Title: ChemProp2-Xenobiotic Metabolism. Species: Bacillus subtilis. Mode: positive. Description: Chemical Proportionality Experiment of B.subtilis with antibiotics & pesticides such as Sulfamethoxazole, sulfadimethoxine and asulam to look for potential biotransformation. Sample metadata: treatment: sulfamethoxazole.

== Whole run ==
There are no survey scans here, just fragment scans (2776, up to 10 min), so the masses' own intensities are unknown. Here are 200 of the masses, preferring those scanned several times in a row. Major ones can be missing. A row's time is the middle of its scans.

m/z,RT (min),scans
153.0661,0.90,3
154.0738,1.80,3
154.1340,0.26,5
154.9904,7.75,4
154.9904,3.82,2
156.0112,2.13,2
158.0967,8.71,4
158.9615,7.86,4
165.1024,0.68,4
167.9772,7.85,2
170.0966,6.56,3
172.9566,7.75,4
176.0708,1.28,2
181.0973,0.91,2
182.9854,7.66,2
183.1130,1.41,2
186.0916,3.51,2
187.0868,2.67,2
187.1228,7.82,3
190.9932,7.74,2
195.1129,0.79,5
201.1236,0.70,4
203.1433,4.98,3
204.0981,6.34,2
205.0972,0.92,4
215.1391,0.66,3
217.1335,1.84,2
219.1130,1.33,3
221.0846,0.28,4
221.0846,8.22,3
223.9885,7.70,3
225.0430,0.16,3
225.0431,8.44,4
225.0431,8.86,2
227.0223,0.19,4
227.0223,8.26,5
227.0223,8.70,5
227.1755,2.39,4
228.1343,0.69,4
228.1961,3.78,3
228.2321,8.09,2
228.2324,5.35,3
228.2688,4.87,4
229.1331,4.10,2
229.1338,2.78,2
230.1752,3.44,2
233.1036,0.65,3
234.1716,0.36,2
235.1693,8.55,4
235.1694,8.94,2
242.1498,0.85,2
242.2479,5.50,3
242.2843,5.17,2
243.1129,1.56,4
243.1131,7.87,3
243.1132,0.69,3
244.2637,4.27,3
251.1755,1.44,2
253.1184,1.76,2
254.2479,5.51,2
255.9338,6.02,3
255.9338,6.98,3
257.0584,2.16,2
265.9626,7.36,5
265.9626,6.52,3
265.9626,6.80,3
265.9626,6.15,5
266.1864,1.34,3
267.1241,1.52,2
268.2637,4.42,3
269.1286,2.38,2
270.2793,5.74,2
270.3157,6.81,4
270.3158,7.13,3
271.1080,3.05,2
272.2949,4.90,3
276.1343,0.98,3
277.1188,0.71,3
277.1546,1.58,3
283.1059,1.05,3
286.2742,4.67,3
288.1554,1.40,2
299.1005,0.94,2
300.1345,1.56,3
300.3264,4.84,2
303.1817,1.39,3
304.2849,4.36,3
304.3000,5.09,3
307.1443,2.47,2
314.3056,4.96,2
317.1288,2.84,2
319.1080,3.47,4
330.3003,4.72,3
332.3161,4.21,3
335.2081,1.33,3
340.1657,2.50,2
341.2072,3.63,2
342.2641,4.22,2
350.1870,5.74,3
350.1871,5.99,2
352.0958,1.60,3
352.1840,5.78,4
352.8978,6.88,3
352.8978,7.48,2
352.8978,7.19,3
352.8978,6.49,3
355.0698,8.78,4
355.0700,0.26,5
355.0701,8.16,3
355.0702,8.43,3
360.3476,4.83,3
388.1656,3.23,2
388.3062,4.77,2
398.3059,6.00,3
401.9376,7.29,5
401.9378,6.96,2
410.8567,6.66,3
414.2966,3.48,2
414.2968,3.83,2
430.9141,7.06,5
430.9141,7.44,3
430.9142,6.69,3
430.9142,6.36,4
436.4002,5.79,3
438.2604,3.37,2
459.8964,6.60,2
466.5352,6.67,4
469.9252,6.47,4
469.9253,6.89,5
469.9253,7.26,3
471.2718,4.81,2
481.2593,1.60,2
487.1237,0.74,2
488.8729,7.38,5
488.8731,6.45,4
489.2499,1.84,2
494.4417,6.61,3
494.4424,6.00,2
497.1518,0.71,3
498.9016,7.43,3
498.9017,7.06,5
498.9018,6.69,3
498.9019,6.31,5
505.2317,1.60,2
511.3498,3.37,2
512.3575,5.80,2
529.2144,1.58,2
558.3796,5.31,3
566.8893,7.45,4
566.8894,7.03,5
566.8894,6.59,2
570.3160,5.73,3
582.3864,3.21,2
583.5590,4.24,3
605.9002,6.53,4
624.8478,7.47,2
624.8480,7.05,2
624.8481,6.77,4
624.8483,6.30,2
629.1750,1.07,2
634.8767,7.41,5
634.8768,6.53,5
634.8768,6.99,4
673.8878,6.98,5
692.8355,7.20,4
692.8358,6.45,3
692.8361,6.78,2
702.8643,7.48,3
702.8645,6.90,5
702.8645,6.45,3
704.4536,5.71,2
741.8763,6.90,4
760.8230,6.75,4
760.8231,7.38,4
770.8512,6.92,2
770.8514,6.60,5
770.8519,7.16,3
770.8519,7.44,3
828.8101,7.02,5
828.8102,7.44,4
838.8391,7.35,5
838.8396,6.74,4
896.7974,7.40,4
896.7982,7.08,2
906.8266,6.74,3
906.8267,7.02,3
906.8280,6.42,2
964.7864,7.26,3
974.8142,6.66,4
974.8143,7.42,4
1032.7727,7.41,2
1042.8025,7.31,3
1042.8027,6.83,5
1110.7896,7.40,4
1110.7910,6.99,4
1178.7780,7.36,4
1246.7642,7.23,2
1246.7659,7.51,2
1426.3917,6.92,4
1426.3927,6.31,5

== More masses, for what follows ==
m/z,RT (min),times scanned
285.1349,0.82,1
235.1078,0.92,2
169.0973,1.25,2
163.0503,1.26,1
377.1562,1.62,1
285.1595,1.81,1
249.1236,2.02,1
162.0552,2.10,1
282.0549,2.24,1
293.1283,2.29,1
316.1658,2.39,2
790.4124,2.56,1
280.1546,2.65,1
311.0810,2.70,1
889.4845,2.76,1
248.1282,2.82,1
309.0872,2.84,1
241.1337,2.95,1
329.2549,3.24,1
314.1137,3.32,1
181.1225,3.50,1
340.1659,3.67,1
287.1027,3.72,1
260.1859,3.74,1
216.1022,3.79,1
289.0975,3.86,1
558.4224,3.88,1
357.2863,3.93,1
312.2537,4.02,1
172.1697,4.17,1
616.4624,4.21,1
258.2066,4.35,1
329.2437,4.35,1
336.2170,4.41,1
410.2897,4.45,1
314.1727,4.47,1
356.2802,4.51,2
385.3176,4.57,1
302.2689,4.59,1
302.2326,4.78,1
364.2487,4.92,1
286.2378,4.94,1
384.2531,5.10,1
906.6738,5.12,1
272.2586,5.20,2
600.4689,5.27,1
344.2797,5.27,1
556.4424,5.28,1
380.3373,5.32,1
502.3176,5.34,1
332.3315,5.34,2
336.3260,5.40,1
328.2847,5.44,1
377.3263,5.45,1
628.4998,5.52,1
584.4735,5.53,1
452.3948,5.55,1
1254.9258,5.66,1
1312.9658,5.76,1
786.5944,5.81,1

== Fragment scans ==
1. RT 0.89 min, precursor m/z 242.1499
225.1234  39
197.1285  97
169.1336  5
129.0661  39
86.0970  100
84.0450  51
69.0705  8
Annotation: [M+H]+ of C11H19N3O3; a weak lead is CC(C)CC1NC(=O)C(CCC(N)=O)NC1=O or something close to it. Confidence 0.64. Class: Carboxylic acids and derivatives.
Peak assignments:
- 69.0705 C5H9+ (loss of C6H11N3O3)
- 84.0450 C4H6NO+ (loss of C7H14N2O2)
- 86.0970 C5H12N+ (loss of C6H8N2O3)
- 129.0661 C5H9N2O2+ (loss of C6H11NO)
- 169.1336 C9H17N2O+ (loss of C2H3NO2)
- 197.1285 C10H17N2O2+ (loss of CH3NO)
- 225.1234 C11H17N2O3+ (loss of NH3)

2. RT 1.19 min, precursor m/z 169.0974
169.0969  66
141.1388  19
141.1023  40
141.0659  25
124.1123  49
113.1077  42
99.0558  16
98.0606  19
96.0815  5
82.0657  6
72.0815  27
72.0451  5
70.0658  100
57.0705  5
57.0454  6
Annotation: Tentatively Cyclo(-Ala-Pro), CC1N=C(O)C2CCCN2C1=O (C8H12N2O2, [M+H]+). Confidence 0.64.
Possible structures for C8H12N2O2 [M+H]+ (probability):
- Cyclo(-Ala-Pro), CC1N=C(O)C2CCCN2C1=O (0.64)
- 3-methyl-6-propan-2-ylidenepiperazine-2,5-dione, CC(C)=C1NC(=O)C(C)NC1=O (0.03)
- not listed (0.33)
Peak assignments:
- 57.0454 C2H5N2+ (loss of C6H8O2)
- 57.0705 C4H9+ (loss of C4H4N2O2)
- 70.0658 C4H8N+ (loss of C4H5NO2)
- 72.0451 C3H6NO+ (loss of C5H7NO)
- 72.0815 C4H10N+ (loss of C4H3NO2)
- 82.0657 C5H8N+ (loss of C3H5NO2)
- 96.0815 C6H10N+ (loss of C2H3NO2)
- 98.0606 C5H8NO+ (loss of C3H5NO)
- 99.0558 C4H7N2O+ (loss of C4H6O)
- 113.1077 C6H13N2+ (loss of C2O2)
- 141.0659 C6H9N2O2+ (loss of C2H4)
- 141.1023 C7H13N2O+ (loss of CO)
- 169.0969 precursor

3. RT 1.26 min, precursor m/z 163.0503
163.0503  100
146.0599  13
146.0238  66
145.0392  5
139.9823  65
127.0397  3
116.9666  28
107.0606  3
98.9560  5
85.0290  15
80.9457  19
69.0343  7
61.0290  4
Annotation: Tentatively Benzoyleneurea, Oc1nc(O)c2ccccc2n1 (C8H6N2O2, [M+H]+).

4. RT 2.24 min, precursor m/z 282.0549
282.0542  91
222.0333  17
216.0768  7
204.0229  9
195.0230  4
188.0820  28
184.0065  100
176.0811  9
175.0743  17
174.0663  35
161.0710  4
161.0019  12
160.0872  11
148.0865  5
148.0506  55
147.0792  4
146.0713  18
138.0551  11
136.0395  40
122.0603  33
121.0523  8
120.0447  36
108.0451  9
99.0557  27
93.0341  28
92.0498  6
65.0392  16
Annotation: [M+H]+ of C11H11N3O4S, probably N-[4-[(5-methyl-1,2-oxazol-3-yl)sulfamoyl]phenyl]formamide, Cc1cc(NS(=O)(=O)c2ccc(NC=O)cc2)no1. Confidence 0.75. Class: Benzene and substituted derivatives.
Possible structures for C11H11N3O4S [M+H]+ (probability):
- N-[4-[(5-methyl-1,2-oxazol-3-yl)sulfamoyl]phenyl]formamide, Cc1cc(NS(=O)(=O)c2ccc(NC=O)cc2)no1 (0.75)
- not listed (0.25)
Peak assignments:
- 65.0392 C5H5+
- 92.0498 C6H6N+ (loss of C5H6N2O4S)
- 93.0341 C6H5O+ (loss of C5H7N3O3S)
- 99.0557 C4H7N2O+ (loss of C7H5NO3S)
- 108.0451 C6H6NO+ (loss of C5H6N2O3S)
- 120.0447 C7H6NO+ (loss of C4H6N2O3S)
- 122.0603 C7H8NO+ (loss of C4H4N2O3S)
- 136.0395 C7H6NO2+ (loss of C4H6N2O2S)
- 138.0551 C7H8NO2+ (loss of C4H4N2O2S)
- 146.0713 C8H8N3+ (loss of C3H4O4S)
- 148.0506 C7H6N3O+ (loss of C4H6O3S)
- 148.0865 C8H10N3+ (loss of C3H2O4S)
- 160.0872 C9H10N3+ (loss of C2H2O4S)
- 161.0019 C4H5N2O3S+ (loss of C7H7NO)
- 161.0710 C9H9N2O+ (loss of C2H3NO3S)
- 174.0663 C9H8N3O+ (loss of C2H4O3S)
- 175.0743 C9H9N3O+•
- 184.0065 C7H6NO3S+ (loss of C4H6N2O)
- 188.0820 C10H10N3O+ (loss of CH2O3S)
- 195.0230 C8H7N2O2S+ (loss of C3H5NO2)
- 204.0229 C9H6N3OS+ (loss of C2H6O3)
- 216.0768 C11H10N3O2+ (loss of H2O2S)
- 222.0333 C9H8N3O2S+ (loss of C2H4O2)
- 282.0542 precursor

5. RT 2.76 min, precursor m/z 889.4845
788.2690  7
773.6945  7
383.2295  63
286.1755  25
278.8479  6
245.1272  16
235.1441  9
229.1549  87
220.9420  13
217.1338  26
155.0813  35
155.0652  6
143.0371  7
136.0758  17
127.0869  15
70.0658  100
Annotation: [M+H]+ of C46H64N8O10; a weak lead is CCC(C)C(NC(=O)C1CCCN1C(=O)CNC(=O)C1CCCN1C(=O)C(Cc1ccccc1)NC(=O)C1CCCN1C(=O)C(Cc1ccc(O)cc1)NC(=O)C(N)C(C)C)C(=O)O or something close to it. Confidence 0.52. Class: Carboxylic acids and derivatives.
Possible structures for C46H64N8O10 [M+H]+ (probability):
- CCC(C)C(NC(=O)C1CCCN1C(=O)CNC(=O)C1CCCN1C(=O)C(Cc1ccccc1)NC(=O)C1CCCN1C(=O)C(Cc1ccc(O)cc1)NC(=O)C(N)C(C)C)C(=O)O (0.23)
- CCC(C)C(NC(=O)C1CCCN1C(=O)CNC(=O)C1CCCN1C(=O)C(Cc1ccccc1)NC(=O)C1CCCN1C(=O)C(NC(=O)C(N)Cc1ccc(O)cc1)C(C)C)C(=O)O (in silico) (0.03)
- not listed (0.74)
Peak assignments:
- 70.0658 C4H8N+
- 127.0869 C6H11N2O+
- 136.0758 C8H10NO+
- 155.0813 C7H11N2O2+
- 217.1338 C13H17N2O+
- 229.1549 C11H21N2O3+
- 235.1441 C13H19N2O2+
- 245.1272 C10H13N8+
- 286.1755 C11H22N6O3+•

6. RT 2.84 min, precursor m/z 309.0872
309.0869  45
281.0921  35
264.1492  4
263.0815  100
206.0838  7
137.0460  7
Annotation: [M+H]+ of C17H12N2O4, probably Flazin, O=C(O)c1cc2c([nH]c3ccccc32)c(-c2ccc(CO)o2)n1. Confidence 0.76.
Possible structures for C17H12N2O4 [M+H]+ (probability):
- Flazin, O=C(O)c1cc2c([nH]c3ccccc32)c(-c2ccc(CO)o2)n1 (0.76)
- not listed (0.24)
Peak assignments:
- 263.0815 C16H11N2O2+ (loss of CH2O2)
- 281.0921 C16H13N2O3+ (loss of CO)
- 309.0869 precursor

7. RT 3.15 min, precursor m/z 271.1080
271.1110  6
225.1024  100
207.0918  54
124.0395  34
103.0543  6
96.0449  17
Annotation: [M+H]+ of C15H14N2O3, probably 3-phenyl-2-(pyridine-2-carbonylamino)propanoic acid, O=C(NC(Cc1ccccc1)C(=O)O)c1ccccn1. Confidence 0.79.
Possible structures for C15H14N2O3 [M+H]+ (probability):
- 3-phenyl-2-(pyridine-2-carbonylamino)propanoic acid, O=C(NC(Cc1ccccc1)C(=O)O)c1ccccn1 (0.79)
- not listed (0.21)
Peak assignments:
- 96.0449 C5H6NO+ (loss of C10H9NO2)
- 103.0543 C8H7+ (loss of C7H8N2O3)
- 124.0395 C6H6NO2+ (loss of C9H9NO)
- 207.0918 C14H11N2+ (loss of CH2O2 + H2O)
- 225.1024 C14H13N2O+ (loss of CH2O2)
- 271.1110 precursor

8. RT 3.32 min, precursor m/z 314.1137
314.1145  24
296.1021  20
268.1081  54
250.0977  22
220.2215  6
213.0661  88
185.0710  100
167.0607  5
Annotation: Tentatively CC(O)C(NC(=O)c1cc2c(cn1)[nH]c1ccccc12)C(=O)O (C16H15N3O4, [M+H]+). Confidence 0.65.
Possible structures for C16H15N3O4 [M+H]+ (probability):
- CC(O)C(NC(=O)c1cc2c(cn1)[nH]c1ccccc12)C(=O)O (0.65)
- not listed (0.35)
Peak assignments:
- 167.0607 C11H7N2+ (loss of C5H9NO4)
- 185.0710 C11H9N2O+ (loss of C5H7NO3)
- 213.0661 C12H9N2O2+ (loss of C4H7NO2)
- 250.0977 C15H12N3O+ (loss of CH2O2 + H2O)
- 268.1081 C15H14N3O2+ (loss of CH2O2)
- 314.1145 precursor

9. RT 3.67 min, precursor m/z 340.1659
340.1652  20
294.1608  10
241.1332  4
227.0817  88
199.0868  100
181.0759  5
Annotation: [M+H]+ of C19H21N3O3; a weak lead is Cc1nc(C(=O)NC(CC(C)C)C(=O)O)cc2c1[nH]c1ccccc12 or something close to it. Confidence 0.51. Class: Harmala alkaloids.
Peak assignments:
- 181.0759 C12H9N2+ (loss of C7H13NO3)
- 199.0868 C12H11N2O+ (loss of C7H11NO2)
- 227.0817 C13H11N2O2+ (loss of C6H11NO)
- 241.1332 C15H17N2O+ (loss of C4H5NO2)
- 294.1608 C18H20N3O+ (loss of CH2O2)
- 340.1652 precursor

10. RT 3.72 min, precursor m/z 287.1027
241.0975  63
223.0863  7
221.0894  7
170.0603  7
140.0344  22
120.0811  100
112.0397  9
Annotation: Tentatively O=C(NC(Cc1ccccc1)C(=O)O)c1ncccc1O (C15H14N2O4, [M+H]+). Confidence 0.68. Class: Carboxylic acids and derivatives.
Possible structures for C15H14N2O4 [M+H]+ (probability):
- O=C(NC(Cc1ccccc1)C(=O)O)c1ncccc1O (0.68)
- not listed (0.32)
Peak assignments:
- 112.0397 C5H6NO2+ (loss of C10H9NO2)
- 120.0811 C8H10N+ (loss of C7H5NO4)
- 140.0344 C6H6NO3+ (loss of C9H9NO)
- 170.0603 C11H8NO+ (loss of C4H7NO3)
- 223.0863 C14H11N2O+ (loss of CH2O2 + H2O)
- 241.0975 C14H13N2O2+ (loss of CH2O2)

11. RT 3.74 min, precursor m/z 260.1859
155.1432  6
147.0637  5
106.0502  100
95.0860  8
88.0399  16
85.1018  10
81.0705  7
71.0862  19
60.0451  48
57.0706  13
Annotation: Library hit: Ser-C10:0; C13H25NO4; [M+H]+; CCCCCCCCCC(=O)NC(CO)C(=O)O.
Peak assignments:
- 57.0706 C4H9+
- 60.0451 C2H6NO+
- 71.0862 C5H11+ (loss of C8H15NO4)
- 81.0705 C6H9+ (loss of C7H17NO4)
- 85.1018 C6H13+ (loss of C7H13NO4)
- 88.0399 C3H6NO2+ (loss of C10H20O2)
- 95.0860 C7H11+ (loss of C6H15NO4)
- 106.0502 C3H8NO3+ (loss of C10H18O)
- 155.1432 C10H19O+ (loss of C3H7NO3)

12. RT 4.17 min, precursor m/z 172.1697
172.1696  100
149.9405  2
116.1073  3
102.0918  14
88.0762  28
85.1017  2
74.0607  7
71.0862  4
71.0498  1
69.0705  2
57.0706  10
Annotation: [M+H]+ of C10H21NO, probably Decanamide, CCCCCCCCCC(N)=O. Confidence 0.74. Class: Fatty Acyls.
Possible structures for C10H21NO [M+H]+ (probability):
- Decanamide, CCCCCCCCCC(N)=O (0.74)
- not listed (0.26)
Peak assignments:
- 57.0706 C4H9+ (loss of C6H13NO)
- 69.0705 C5H9+ (loss of C5H13NO)
- 71.0498 C4H7O+ (loss of C6H15N)
- 71.0862 C5H11+ (loss of C5H11NO)
- 74.0607 C3H8NO+ (loss of C7H14)
- 85.1017 C6H13+ (loss of C4H9NO)
- 88.0762 C4H10NO+ (loss of C6H12)
- 102.0918 C5H12NO+ (loss of C5H10)
- 116.1073 C6H14NO+ (loss of C4H8)
- 172.1696 precursor

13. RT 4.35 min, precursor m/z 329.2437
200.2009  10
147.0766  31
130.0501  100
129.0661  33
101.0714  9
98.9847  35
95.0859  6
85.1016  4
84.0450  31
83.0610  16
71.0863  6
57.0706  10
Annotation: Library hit: CCCCCCCCCCCC(=O)NC(CCC(N)=O)C(=O)O; C17H32N2O4; [M+H]+. Chain, branch and double-bond positions are not determined.
Peak assignments:
- 57.0706 C4H9+
- 71.0863 C5H11+
- 83.0610 C4H7N2+
- 84.0450 C4H6NO+
- 85.1016 C6H13+
- 95.0859 C7H11+
- 101.0714 C4H9N2O+
- 129.0661 C5H9N2O2+
- 130.0501 C5H8NO3+ (loss of C12H25NO)
- 147.0766 C5H11N2O3+ (loss of C12H22O)
- 200.2009 C12H26NO+ (loss of C5H7NO3)

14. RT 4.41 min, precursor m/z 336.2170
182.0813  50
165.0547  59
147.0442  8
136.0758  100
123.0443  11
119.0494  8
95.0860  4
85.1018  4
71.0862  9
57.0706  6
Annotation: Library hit: C10:0 N-Acyl Tyrosine; C19H29NO4; [M+H]+; CCCCCCCCCC(=O)NC(Cc1ccc(O)cc1)C(=O)O. Compound class: Carboxylic acids and derivatives.
Peak assignments:
- 57.0706 C4H9+
- 71.0862 C5H11+
- 85.1018 C6H13+
- 95.0860 C7H11+
- 119.0494 C8H7O+
- 123.0443 C7H7O2+
- 136.0758 C8H10NO+ tyrosine immonium
- 147.0442 C9H7O2+ (loss of C10H23NO2)
- 165.0547 C9H9O3+ (loss of C10H21NO)
- 182.0813 C9H12NO3+ (loss of C10H18O)

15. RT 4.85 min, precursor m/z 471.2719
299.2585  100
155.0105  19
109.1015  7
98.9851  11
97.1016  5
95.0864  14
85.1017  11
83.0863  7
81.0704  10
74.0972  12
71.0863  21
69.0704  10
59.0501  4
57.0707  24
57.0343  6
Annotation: [M+H]+ of LPG 15:0, C21H43O9P. Confidence 0.94.
Peak assignments:
- 57.0343 C3H5O+
- 57.0707 C4H9+
- 59.0501 C3H7O+
- 69.0704 C5H9+
- 71.0863 C5H11+
- 81.0704 C6H9+
- 83.0863 C6H11+
- 85.1017 C6H13+
- 95.0864 C7H11+
- 97.1016 C7H13+
- 98.9851 H4O4P+
- 109.1015 C8H13+
- 155.0105 C3H8O5P+
- 299.2585 C18H35O3+ (loss of C3H9O6P)

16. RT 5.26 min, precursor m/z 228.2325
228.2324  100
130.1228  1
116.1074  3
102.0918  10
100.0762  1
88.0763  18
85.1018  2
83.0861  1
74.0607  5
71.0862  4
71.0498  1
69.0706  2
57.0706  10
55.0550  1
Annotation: [M+H]+ of C14H29NO: Tetradecanamide, CCCCCCCCCCCCCC(N)=O, or an isomer much like it. Confidence 0.93. Class: Fatty Acyls.
Peak assignments:
- 55.0550 C4H7+ (loss of C10H23NO)
- 57.0706 C4H9+ (loss of C10H21NO)
- 69.0706 C5H9+ (loss of C9H21NO)
- 71.0498 C4H7O+ (loss of C10H23N)
- 71.0862 C5H11+ (loss of C9H19NO)
- 74.0607 C3H8NO+ (loss of C11H22)
- 83.0861 C6H11+ (loss of C8H19NO)
- 85.1018 C6H13+ (loss of C8H17NO)
- 88.0763 C4H10NO+ (loss of C10H20)
- 100.0762 C5H10NO+ (loss of C9H20)
- 102.0918 C5H12NO+ (loss of C9H18)
- 116.1074 C6H14NO+ (loss of C8H16)
- 130.1228 C7H16NO+ (loss of C7H14)
- 228.2324 precursor

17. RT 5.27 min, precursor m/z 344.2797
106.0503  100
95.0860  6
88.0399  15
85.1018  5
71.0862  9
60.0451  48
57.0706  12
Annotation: Putatively Ser-C16:0 (C19H37NO4, [M+H]+): CCCCCCCCCCCCCCCC(=O)NC(CO)C(=O)O Chain, branch and double-bond positions are not determined.
Peak assignments:
- 57.0706 C4H9+
- 60.0451 C2H6NO+
- 71.0862 C5H11+
- 85.1018 C6H13+
- 88.0399 C3H6NO2+
- 95.0860 C7H11+
- 106.0503 C3H8NO3+

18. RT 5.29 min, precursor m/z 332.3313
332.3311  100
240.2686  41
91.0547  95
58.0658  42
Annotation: [M]+ of C23H42N: Benzyl-dimethyl-tetradecylammonium, CCCCCCCCCCCCCC[N+](C)(C)Cc1ccccc1, or an isomer much like it. Confidence 0.97. Class: Benzene and substituted derivatives.
Peak assignments:
- 58.0658 C3H8N+
- 91.0547 C7H7+
- 240.2686 C16H34N+ (loss of C7H8)
- 332.3311 precursor

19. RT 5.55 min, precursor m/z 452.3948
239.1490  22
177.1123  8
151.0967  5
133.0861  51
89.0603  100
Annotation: Likely CCCCCCCCCCCCCCOCCOCCOCCOCCOCCO or a close isomer (C24H50O6, [M+NH4]+). Confidence 0.75. Class: Organooxygen compounds.
Peak assignments:
- 151.0967 C6H15O4+
- 239.1490 C10H23O6+

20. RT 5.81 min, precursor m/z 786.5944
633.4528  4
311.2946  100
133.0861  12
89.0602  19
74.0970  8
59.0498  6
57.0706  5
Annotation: [M+NH4]+ of C40H80O13; a weak lead is CCCCCCCCCCCCCCCCCC(=O)OCCOCCOCCOCCOCCOCCOCCOCCOCCOCCOCCO or something close to it. Confidence 0.65.
Peak assignments:
- 57.0706 C4H9+
- 59.0498 C3H7O+
- 89.0602 C4H9O2+
- 133.0861 C6H13O3+
- 311.2946 C20H39O2+

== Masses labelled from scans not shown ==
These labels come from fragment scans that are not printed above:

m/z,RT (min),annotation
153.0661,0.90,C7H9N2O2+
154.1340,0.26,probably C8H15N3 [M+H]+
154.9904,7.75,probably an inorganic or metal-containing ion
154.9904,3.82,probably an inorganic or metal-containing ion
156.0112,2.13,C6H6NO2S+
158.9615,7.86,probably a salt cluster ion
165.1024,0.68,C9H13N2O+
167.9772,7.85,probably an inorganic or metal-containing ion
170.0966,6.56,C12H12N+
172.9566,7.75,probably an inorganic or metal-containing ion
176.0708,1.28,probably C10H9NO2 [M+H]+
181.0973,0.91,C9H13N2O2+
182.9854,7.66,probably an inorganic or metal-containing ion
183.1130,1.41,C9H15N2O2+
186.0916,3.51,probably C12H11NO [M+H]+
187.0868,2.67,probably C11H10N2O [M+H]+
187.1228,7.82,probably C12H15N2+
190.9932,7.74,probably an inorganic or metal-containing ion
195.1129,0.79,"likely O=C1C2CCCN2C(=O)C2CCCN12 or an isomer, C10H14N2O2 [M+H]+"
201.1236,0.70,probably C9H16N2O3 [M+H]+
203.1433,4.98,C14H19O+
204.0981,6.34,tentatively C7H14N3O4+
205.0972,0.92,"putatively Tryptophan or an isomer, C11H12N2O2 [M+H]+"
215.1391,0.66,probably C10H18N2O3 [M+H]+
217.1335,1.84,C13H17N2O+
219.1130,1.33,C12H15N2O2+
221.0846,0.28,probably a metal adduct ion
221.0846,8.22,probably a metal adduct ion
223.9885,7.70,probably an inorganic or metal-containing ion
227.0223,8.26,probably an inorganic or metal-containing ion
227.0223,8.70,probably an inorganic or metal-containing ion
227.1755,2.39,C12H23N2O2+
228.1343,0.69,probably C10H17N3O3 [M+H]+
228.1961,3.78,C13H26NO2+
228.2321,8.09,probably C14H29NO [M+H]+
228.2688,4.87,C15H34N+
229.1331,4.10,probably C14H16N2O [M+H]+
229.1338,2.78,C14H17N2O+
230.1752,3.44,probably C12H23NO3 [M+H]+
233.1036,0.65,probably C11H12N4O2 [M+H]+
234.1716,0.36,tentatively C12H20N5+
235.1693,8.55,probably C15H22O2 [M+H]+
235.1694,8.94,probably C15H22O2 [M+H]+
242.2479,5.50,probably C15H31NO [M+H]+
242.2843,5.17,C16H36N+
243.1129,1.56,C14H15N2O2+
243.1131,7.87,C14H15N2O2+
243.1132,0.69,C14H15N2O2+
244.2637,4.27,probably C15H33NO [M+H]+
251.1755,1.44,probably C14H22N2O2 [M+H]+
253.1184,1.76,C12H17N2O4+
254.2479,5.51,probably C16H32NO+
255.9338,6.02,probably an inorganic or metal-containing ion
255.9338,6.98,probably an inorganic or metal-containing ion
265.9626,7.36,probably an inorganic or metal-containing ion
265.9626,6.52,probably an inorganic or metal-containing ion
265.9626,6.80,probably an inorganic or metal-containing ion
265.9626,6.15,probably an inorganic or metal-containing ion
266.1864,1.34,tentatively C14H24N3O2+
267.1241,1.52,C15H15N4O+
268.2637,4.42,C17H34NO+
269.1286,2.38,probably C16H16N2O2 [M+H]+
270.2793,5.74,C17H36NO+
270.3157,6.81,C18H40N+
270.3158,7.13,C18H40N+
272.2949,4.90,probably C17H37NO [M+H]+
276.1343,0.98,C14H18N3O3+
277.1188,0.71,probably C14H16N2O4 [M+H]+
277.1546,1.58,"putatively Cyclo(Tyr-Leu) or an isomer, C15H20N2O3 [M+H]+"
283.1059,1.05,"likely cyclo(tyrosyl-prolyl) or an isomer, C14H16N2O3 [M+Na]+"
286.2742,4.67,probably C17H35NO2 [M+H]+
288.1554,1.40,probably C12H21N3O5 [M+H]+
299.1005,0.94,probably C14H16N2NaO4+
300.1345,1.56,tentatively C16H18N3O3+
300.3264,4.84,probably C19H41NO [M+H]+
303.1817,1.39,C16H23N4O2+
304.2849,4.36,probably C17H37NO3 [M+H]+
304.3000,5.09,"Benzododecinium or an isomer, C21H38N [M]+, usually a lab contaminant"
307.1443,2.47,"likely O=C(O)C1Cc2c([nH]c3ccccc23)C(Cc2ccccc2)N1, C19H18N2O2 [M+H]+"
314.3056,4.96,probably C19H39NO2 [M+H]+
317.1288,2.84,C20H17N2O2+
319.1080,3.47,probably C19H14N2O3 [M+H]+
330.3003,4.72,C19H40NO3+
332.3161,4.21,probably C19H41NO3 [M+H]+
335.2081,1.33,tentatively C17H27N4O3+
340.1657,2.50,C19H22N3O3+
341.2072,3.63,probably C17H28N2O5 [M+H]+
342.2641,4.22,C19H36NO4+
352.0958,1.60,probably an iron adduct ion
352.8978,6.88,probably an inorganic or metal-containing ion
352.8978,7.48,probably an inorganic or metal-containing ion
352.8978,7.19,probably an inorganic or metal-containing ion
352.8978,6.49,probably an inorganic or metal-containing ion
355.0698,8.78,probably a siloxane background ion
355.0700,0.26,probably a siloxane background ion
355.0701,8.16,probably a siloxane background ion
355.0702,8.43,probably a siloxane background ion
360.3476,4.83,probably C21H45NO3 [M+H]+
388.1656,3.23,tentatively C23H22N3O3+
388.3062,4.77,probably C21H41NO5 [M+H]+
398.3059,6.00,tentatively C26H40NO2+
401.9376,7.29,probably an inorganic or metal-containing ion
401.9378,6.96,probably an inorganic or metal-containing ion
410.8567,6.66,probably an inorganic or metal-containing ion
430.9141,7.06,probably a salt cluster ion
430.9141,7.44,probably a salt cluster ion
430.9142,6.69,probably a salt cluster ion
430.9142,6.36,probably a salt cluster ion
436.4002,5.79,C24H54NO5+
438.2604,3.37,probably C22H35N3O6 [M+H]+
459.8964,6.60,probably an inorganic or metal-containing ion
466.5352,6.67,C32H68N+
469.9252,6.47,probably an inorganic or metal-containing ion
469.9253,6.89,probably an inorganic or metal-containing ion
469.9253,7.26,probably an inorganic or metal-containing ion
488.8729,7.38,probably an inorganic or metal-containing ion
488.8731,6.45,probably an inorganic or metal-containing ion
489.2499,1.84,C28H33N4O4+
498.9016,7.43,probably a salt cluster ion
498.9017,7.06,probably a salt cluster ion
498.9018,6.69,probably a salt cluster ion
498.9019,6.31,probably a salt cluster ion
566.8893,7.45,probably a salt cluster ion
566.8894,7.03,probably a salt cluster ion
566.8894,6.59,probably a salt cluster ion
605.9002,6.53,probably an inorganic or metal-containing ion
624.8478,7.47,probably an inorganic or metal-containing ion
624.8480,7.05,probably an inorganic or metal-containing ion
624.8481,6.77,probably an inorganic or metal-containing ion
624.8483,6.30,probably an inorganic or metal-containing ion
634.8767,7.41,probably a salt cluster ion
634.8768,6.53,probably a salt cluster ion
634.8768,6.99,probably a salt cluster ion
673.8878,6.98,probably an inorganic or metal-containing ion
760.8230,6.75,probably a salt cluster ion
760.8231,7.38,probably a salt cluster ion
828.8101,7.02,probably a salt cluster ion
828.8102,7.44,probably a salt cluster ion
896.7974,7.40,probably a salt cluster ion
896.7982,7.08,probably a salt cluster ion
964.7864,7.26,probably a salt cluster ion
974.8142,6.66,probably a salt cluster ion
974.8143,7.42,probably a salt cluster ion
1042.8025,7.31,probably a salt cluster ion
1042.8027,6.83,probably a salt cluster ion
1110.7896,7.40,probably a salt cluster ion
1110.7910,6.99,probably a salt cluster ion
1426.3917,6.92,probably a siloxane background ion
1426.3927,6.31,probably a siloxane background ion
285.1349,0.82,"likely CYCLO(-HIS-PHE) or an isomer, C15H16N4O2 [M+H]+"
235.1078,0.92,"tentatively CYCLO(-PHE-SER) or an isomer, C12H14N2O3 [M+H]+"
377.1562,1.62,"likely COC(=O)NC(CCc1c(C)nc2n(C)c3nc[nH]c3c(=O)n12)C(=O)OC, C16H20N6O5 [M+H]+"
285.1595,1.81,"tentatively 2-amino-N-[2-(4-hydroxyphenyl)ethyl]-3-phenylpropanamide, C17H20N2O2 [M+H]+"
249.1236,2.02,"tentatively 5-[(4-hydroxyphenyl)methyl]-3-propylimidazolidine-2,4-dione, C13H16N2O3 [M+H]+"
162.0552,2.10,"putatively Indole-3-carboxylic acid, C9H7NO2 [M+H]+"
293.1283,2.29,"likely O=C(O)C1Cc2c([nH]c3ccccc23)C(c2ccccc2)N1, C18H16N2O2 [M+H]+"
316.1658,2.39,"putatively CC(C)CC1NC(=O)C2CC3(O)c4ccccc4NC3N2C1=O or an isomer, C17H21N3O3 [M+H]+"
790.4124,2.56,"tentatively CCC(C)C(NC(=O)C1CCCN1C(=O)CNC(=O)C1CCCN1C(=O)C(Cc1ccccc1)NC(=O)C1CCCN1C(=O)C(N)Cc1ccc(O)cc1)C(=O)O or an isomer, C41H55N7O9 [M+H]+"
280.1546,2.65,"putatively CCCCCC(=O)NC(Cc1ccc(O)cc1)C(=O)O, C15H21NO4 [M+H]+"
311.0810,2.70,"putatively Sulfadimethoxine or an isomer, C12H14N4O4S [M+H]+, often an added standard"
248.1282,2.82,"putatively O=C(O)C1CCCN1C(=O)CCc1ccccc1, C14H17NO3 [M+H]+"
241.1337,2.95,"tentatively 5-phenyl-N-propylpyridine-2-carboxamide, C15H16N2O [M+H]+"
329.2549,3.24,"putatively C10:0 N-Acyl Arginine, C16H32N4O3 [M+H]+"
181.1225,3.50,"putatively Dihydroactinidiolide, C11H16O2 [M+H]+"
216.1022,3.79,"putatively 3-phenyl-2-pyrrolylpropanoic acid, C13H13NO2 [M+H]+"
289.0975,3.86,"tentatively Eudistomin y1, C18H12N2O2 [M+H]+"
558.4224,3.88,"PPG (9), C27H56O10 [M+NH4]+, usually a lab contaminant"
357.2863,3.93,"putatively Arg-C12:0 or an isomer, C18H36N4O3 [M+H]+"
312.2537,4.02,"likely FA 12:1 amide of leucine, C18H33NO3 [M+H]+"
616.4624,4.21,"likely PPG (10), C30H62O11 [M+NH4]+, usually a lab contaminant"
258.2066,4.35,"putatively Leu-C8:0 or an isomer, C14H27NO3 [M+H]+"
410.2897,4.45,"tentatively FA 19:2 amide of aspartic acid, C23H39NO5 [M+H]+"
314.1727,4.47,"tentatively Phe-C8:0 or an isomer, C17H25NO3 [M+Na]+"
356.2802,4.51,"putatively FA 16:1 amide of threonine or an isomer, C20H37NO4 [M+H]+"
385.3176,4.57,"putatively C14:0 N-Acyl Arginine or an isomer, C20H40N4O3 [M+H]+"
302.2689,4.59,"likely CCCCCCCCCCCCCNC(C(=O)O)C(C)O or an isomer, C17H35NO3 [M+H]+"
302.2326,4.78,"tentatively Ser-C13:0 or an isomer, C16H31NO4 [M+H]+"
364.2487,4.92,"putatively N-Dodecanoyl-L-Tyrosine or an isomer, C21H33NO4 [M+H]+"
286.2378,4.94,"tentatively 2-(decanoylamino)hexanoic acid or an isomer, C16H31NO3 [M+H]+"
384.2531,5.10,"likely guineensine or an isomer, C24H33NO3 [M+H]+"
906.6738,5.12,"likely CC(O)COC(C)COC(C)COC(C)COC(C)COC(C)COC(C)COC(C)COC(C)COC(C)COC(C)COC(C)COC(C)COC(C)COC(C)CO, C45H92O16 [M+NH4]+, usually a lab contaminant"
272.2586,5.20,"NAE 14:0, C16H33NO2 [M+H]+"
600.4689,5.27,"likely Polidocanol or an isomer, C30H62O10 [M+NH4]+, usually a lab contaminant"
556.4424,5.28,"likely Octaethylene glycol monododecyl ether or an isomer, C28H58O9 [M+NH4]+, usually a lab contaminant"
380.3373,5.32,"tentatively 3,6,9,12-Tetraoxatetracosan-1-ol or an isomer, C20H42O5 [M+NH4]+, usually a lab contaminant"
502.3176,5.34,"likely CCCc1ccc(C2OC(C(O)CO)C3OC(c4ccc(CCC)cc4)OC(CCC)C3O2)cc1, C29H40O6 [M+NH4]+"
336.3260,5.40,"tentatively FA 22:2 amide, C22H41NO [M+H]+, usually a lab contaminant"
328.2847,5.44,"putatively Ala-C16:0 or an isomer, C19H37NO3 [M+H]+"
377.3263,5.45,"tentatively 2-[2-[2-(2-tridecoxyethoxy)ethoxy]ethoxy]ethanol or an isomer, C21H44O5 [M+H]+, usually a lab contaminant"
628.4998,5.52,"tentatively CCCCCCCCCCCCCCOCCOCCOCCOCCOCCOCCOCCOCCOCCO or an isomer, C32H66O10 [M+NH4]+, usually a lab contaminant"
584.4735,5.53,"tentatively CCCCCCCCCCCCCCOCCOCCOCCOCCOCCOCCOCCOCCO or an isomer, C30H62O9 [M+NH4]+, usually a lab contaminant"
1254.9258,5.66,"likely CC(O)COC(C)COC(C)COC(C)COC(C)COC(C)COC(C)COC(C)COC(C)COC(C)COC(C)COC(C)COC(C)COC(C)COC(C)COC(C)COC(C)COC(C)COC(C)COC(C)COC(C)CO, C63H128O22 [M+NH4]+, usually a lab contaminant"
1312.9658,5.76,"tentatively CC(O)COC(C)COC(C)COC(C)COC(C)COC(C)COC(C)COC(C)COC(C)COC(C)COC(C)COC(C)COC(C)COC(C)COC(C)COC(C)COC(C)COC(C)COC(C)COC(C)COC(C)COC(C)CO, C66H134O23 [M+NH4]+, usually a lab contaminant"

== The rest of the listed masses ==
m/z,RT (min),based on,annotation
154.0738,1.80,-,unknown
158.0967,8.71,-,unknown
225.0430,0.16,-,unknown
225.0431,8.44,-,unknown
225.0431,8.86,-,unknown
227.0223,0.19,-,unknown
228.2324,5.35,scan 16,"Tetradecanamide or an isomer, C14H29NO [M+H]+, usually a lab contaminant"
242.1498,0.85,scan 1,"tentatively CC(C)CC1NC(=O)C(CCC(N)=O)NC1=O or an isomer, C11H19N3O3 [M+H]+"
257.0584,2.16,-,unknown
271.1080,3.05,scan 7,"likely 3-phenyl-2-(pyridine-2-carbonylamino)propanoic acid, C15H14N2O3 [M+H]+"
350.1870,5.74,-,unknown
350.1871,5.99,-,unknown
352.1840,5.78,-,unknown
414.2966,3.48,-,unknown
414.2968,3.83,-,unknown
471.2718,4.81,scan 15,"LPG 15:0, C21H43O9P [M+H]+"
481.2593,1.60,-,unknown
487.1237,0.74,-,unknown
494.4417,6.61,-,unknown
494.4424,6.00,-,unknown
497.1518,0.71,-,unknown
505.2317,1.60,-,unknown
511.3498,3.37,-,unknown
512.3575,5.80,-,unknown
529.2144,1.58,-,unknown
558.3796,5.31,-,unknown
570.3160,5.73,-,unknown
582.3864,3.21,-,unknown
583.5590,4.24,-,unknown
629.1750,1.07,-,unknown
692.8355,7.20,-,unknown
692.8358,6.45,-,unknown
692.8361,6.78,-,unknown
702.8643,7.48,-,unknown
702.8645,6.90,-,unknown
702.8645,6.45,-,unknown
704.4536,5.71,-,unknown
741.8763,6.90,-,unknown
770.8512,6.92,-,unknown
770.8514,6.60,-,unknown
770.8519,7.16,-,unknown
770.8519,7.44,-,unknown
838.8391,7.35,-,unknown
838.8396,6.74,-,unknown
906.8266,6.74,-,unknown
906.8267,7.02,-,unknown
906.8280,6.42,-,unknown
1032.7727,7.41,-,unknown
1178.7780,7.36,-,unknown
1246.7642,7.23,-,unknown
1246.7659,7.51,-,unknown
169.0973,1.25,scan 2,"tentatively Cyclo(-Ala-Pro), C8H12N2O2 [M+H]+"
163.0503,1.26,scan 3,"tentatively Benzoyleneurea, C8H6N2O2 [M+H]+"
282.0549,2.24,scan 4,"likely N-[4-[(5-methyl-1,2-oxazol-3-yl)sulfamoyl]phenyl]formamide, C11H11N3O4S [M+H]+"
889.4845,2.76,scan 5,"tentatively CCC(C)C(NC(=O)C1CCCN1C(=O)CNC(=O)C1CCCN1C(=O)C(Cc1ccccc1)NC(=O)C1CCCN1C(=O)C(Cc1ccc(O)cc1)NC(=O)C(N)C(C)C)C(=O)O or an isomer, C46H64N8O10 [M+H]+"
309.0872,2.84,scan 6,"likely Flazin, C17H12N2O4 [M+H]+"
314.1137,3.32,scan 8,"tentatively CC(O)C(NC(=O)c1cc2c(cn1)[nH]c1ccccc12)C(=O)O, C16H15N3O4 [M+H]+"
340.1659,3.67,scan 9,"tentatively Cc1nc(C(=O)NC(CC(C)C)C(=O)O)cc2c1[nH]c1ccccc12 or an isomer, C19H21N3O3 [M+H]+"
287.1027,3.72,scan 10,"tentatively O=C(NC(Cc1ccccc1)C(=O)O)c1ncccc1O, C15H14N2O4 [M+H]+"
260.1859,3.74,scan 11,"putatively Ser-C10:0, C13H25NO4 [M+H]+"
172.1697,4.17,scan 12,"likely Decanamide, C10H21NO [M+H]+"
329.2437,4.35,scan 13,"putatively CCCCCCCCCCCC(=O)NC(CCC(N)=O)C(=O)O or an isomer, C17H32N2O4 [M+H]+"
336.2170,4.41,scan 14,"putatively C10:0 N-Acyl Tyrosine, C19H29NO4 [M+H]+"
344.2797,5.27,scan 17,"putatively Ser-C16:0 or an isomer, C19H37NO4 [M+H]+"
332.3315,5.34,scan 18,"Benzyl-dimethyl-tetradecylammonium or an isomer, C23H42N [M]+, usually a lab contaminant"
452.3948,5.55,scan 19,"likely CCCCCCCCCCCCCCOCCOCCOCCOCCOCCO or an isomer, C24H50O6 [M+NH4]+, usually a lab contaminant"
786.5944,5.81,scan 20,"tentatively CCCCCCCCCCCCCCCCCC(=O)OCCOCCOCCOCCOCCOCCOCCOCCOCCOCCOCCO or an isomer, C40H80O13 [M+NH4]+, usually a lab contaminant"

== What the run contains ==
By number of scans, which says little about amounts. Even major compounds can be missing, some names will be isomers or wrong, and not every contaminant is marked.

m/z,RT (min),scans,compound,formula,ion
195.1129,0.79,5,likely O=C1C2CCCN2C(=O)C2CCCN12 or an isomer,C10H14N2O2,[M+H]+
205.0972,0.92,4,putatively Tryptophan or an isomer,C11H12N2O2,[M+H]+
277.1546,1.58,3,putatively Cyclo(Tyr-Leu) or an isomer,C15H20N2O3,[M+H]+
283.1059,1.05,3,likely cyclo(tyrosyl-prolyl) or an isomer,C14H16N2O3,[M+Na]+
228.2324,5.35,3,"Tetradecanamide or an isomer, usually a lab contaminant",C14H29NO,[M+H]+
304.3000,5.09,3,"Benzododecinium or an isomer, usually a lab contaminant",C21H38N,[M]+
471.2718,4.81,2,LPG 15:0,C21H43O9P,[M+H]+
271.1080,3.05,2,likely 3-phenyl-2-(pyridine-2-carbonylamino)propanoic acid,C15H14N2O3,[M+H]+
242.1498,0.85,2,tentatively CC(C)CC1NC(=O)C(CCC(N)=O)NC1=O or an isomer,C11H19N3O3,[M+H]+
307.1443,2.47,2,likely O=C(O)C1Cc2c([nH]c3ccccc23)C(Cc2ccccc2)N1,C19H18N2O2,[M+H]+
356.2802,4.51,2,putatively FA 16:1 amide of threonine or an isomer,C20H37NO4,[M+H]+
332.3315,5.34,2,"Benzyl-dimethyl-tetradecylammonium or an isomer, usually a lab contaminant",C23H42N,[M]+
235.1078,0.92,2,tentatively CYCLO(-PHE-SER) or an isomer,C12H14N2O3,[M+H]+
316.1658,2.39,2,putatively CC(C)CC1NC(=O)C2CC3(O)c4ccccc4NC3N2C1=O or an isomer,C17H21N3O3,[M+H]+
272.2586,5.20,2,NAE 14:0,C16H33NO2,[M+H]+
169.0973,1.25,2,tentatively Cyclo(-Ala-Pro),C8H12N2O2,[M+H]+
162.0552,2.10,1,putatively Indole-3-carboxylic acid,C9H7NO2,[M+H]+
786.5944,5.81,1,"tentatively CCCCCCCCCCCCCCCCCC(=O)OCCOCCOCCOCCOCCOCCOCCOCCOCCOCCOCCO or an isomer, usually a lab contaminant",C40H80O13,[M+NH4]+
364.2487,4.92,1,putatively N-Dodecanoyl-L-Tyrosine or an isomer,C21H33NO4,[M+H]+
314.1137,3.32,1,tentatively CC(O)C(NC(=O)c1cc2c(cn1)[nH]c1ccccc12)C(=O)O,C16H15N3O4,[M+H]+
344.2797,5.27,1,putatively Ser-C16:0 or an isomer,C19H37NO4,[M+H]+
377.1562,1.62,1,likely COC(=O)NC(CCc1c(C)nc2n(C)c3nc[nH]c3c(=O)n12)C(=O)OC,C16H20N6O5,[M+H]+
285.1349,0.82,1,likely CYCLO(-HIS-PHE) or an isomer,C15H16N4O2,[M+H]+
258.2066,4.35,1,putatively Leu-C8:0 or an isomer,C14H27NO3,[M+H]+
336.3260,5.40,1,"tentatively FA 22:2 amide, usually a lab contaminant",C22H41NO,[M+H]+
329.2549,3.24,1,putatively C10:0 N-Acyl Arginine,C16H32N4O3,[M+H]+
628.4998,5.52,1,"tentatively CCCCCCCCCCCCCCOCCOCCOCCOCCOCCOCCOCCOCCOCCO or an isomer, usually a lab contaminant",C32H66O10,[M+NH4]+
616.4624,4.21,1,"likely PPG (10), usually a lab contaminant",C30H62O11,[M+NH4]+
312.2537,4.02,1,likely FA 12:1 amide of leucine,C18H33NO3,[M+H]+
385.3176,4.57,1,putatively C14:0 N-Acyl Arginine or an isomer,C20H40N4O3,[M+H]+
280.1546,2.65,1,putatively CCCCCC(=O)NC(Cc1ccc(O)cc1)C(=O)O,C15H21NO4,[M+H]+
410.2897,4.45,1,tentatively FA 19:2 amide of aspartic acid,C23H39NO5,[M+H]+
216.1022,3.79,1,putatively 3-phenyl-2-pyrrolylpropanoic acid,C13H13NO2,[M+H]+
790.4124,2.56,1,tentatively CCC(C)C(NC(=O)C1CCCN1C(=O)CNC(=O)C1CCCN1C(=O)C(Cc1ccccc1)NC(=O)C1CCCN1C(=O)C(N)Cc1ccc(O)cc1)C(=O)O or an isomer,C41H55N7O9,[M+H]+
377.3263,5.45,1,"tentatively 2-[2-[2-(2-tridecoxyethoxy)ethoxy]ethoxy]ethanol or an isomer, usually a lab contaminant",C21H44O5,[M+H]+
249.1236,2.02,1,"tentatively 5-[(4-hydroxyphenyl)methyl]-3-propylimidazolidine-2,4-dione",C13H16N2O3,[M+H]+
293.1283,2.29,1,likely O=C(O)C1Cc2c([nH]c3ccccc23)C(c2ccccc2)N1,C18H16N2O2,[M+H]+
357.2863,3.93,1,putatively Arg-C12:0 or an isomer,C18H36N4O3,[M+H]+
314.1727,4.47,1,tentatively Phe-C8:0 or an isomer,C17H25NO3,[M+Na]+
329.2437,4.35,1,putatively CCCCCCCCCCCC(=O)NC(CCC(N)=O)C(=O)O or an isomer,C17H32N2O4,[M+H]+
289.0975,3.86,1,tentatively Eudistomin y1,C18H12N2O2,[M+H]+
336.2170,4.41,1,putatively C10:0 N-Acyl Tyrosine,C19H29NO4,[M+H]+
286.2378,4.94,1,tentatively 2-(decanoylamino)hexanoic acid or an isomer,C16H31NO3,[M+H]+
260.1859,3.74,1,putatively Ser-C10:0,C13H25NO4,[M+H]+
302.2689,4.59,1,likely CCCCCCCCCCCCCNC(C(=O)O)C(C)O or an isomer,C17H35NO3,[M+H]+
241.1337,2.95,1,tentatively 5-phenyl-N-propylpyridine-2-carboxamide,C15H16N2O,[M+H]+
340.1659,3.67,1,tentatively Cc1nc(C(=O)NC(CC(C)C)C(=O)O)cc2c1[nH]c1ccccc12 or an isomer,C19H21N3O3,[M+H]+
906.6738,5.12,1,"likely CC(O)COC(C)COC(C)COC(C)COC(C)COC(C)COC(C)COC(C)COC(C)COC(C)COC(C)COC(C)COC(C)COC(C)COC(C)CO, usually a lab contaminant",C45H92O16,[M+NH4]+
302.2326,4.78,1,tentatively Ser-C13:0 or an isomer,C16H31NO4,[M+H]+
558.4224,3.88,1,"PPG (9), usually a lab contaminant",C27H56O10,[M+NH4]+
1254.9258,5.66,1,"likely CC(O)COC(C)COC(C)COC(C)COC(C)COC(C)COC(C)COC(C)COC(C)COC(C)COC(C)COC(C)COC(C)COC(C)COC(C)COC(C)COC(C)COC(C)COC(C)COC(C)COC(C)CO, usually a lab contaminant",C63H128O22,[M+NH4]+
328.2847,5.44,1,putatively Ala-C16:0 or an isomer,C19H37NO3,[M+H]+
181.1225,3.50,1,putatively Dihydroactinidiolide,C11H16O2,[M+H]+
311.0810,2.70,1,"putatively Sulfadimethoxine or an isomer, often an added standard",C12H14N4O4S,[M+H]+
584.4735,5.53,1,"tentatively CCCCCCCCCCCCCCOCCOCCOCCOCCOCCOCCOCCOCCO or an isomer, usually a lab contaminant",C30H62O9,[M+NH4]+
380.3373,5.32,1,"tentatively 3,6,9,12-Tetraoxatetracosan-1-ol or an isomer, usually a lab contaminant",C20H42O5,[M+NH4]+
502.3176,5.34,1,likely CCCc1ccc(C2OC(C(O)CO)C3OC(c4ccc(CCC)cc4)OC(CCC)C3O2)cc1,C29H40O6,[M+NH4]+
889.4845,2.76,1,tentatively CCC(C)C(NC(=O)C1CCCN1C(=O)CNC(=O)C1CCCN1C(=O)C(Cc1ccccc1)NC(=O)C1CCCN1C(=O)C(Cc1ccc(O)cc1)NC(=O)C(N)C(C)C)C(=O)O or an isomer,C46H64N8O10,[M+H]+
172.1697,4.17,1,likely Decanamide,C10H21NO,[M+H]+
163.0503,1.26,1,tentatively Benzoyleneurea,C8H6N2O2,[M+H]+
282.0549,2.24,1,"likely N-[4-[(5-methyl-1,2-oxazol-3-yl)sulfamoyl]phenyl]formamide",C11H11N3O4S,[M+H]+
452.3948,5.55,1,"likely CCCCCCCCCCCCCCOCCOCCOCCOCCOCCO or an isomer, usually a lab contaminant",C24H50O6,[M+NH4]+
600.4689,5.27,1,"likely Polidocanol or an isomer, usually a lab contaminant",C30H62O10,[M+NH4]+
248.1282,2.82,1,putatively O=C(O)C1CCCN1C(=O)CCc1ccccc1,C14H17NO3,[M+H]+
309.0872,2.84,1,likely Flazin,C17H12N2O4,[M+H]+
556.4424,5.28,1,"likely Octaethylene glycol monododecyl ether or an isomer, usually a lab contaminant",C28H58O9,[M+NH4]+
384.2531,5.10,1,likely guineensine or an isomer,C24H33NO3,[M+H]+
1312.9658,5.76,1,"tentatively CC(O)COC(C)COC(C)COC(C)COC(C)COC(C)COC(C)COC(C)COC(C)COC(C)COC(C)COC(C)COC(C)COC(C)COC(C)COC(C)COC(C)COC(C)COC(C)COC(C)COC(C)COC(C)CO, usually a lab contaminant",C66H134O23,[M+NH4]+
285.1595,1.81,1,tentatively 2-amino-N-[2-(4-hydroxyphenyl)ethyl]-3-phenylpropanamide,C17H20N2O2,[M+H]+
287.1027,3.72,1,tentatively O=C(NC(Cc1ccccc1)C(=O)O)c1ncccc1O,C15H14N2O4,[M+H]+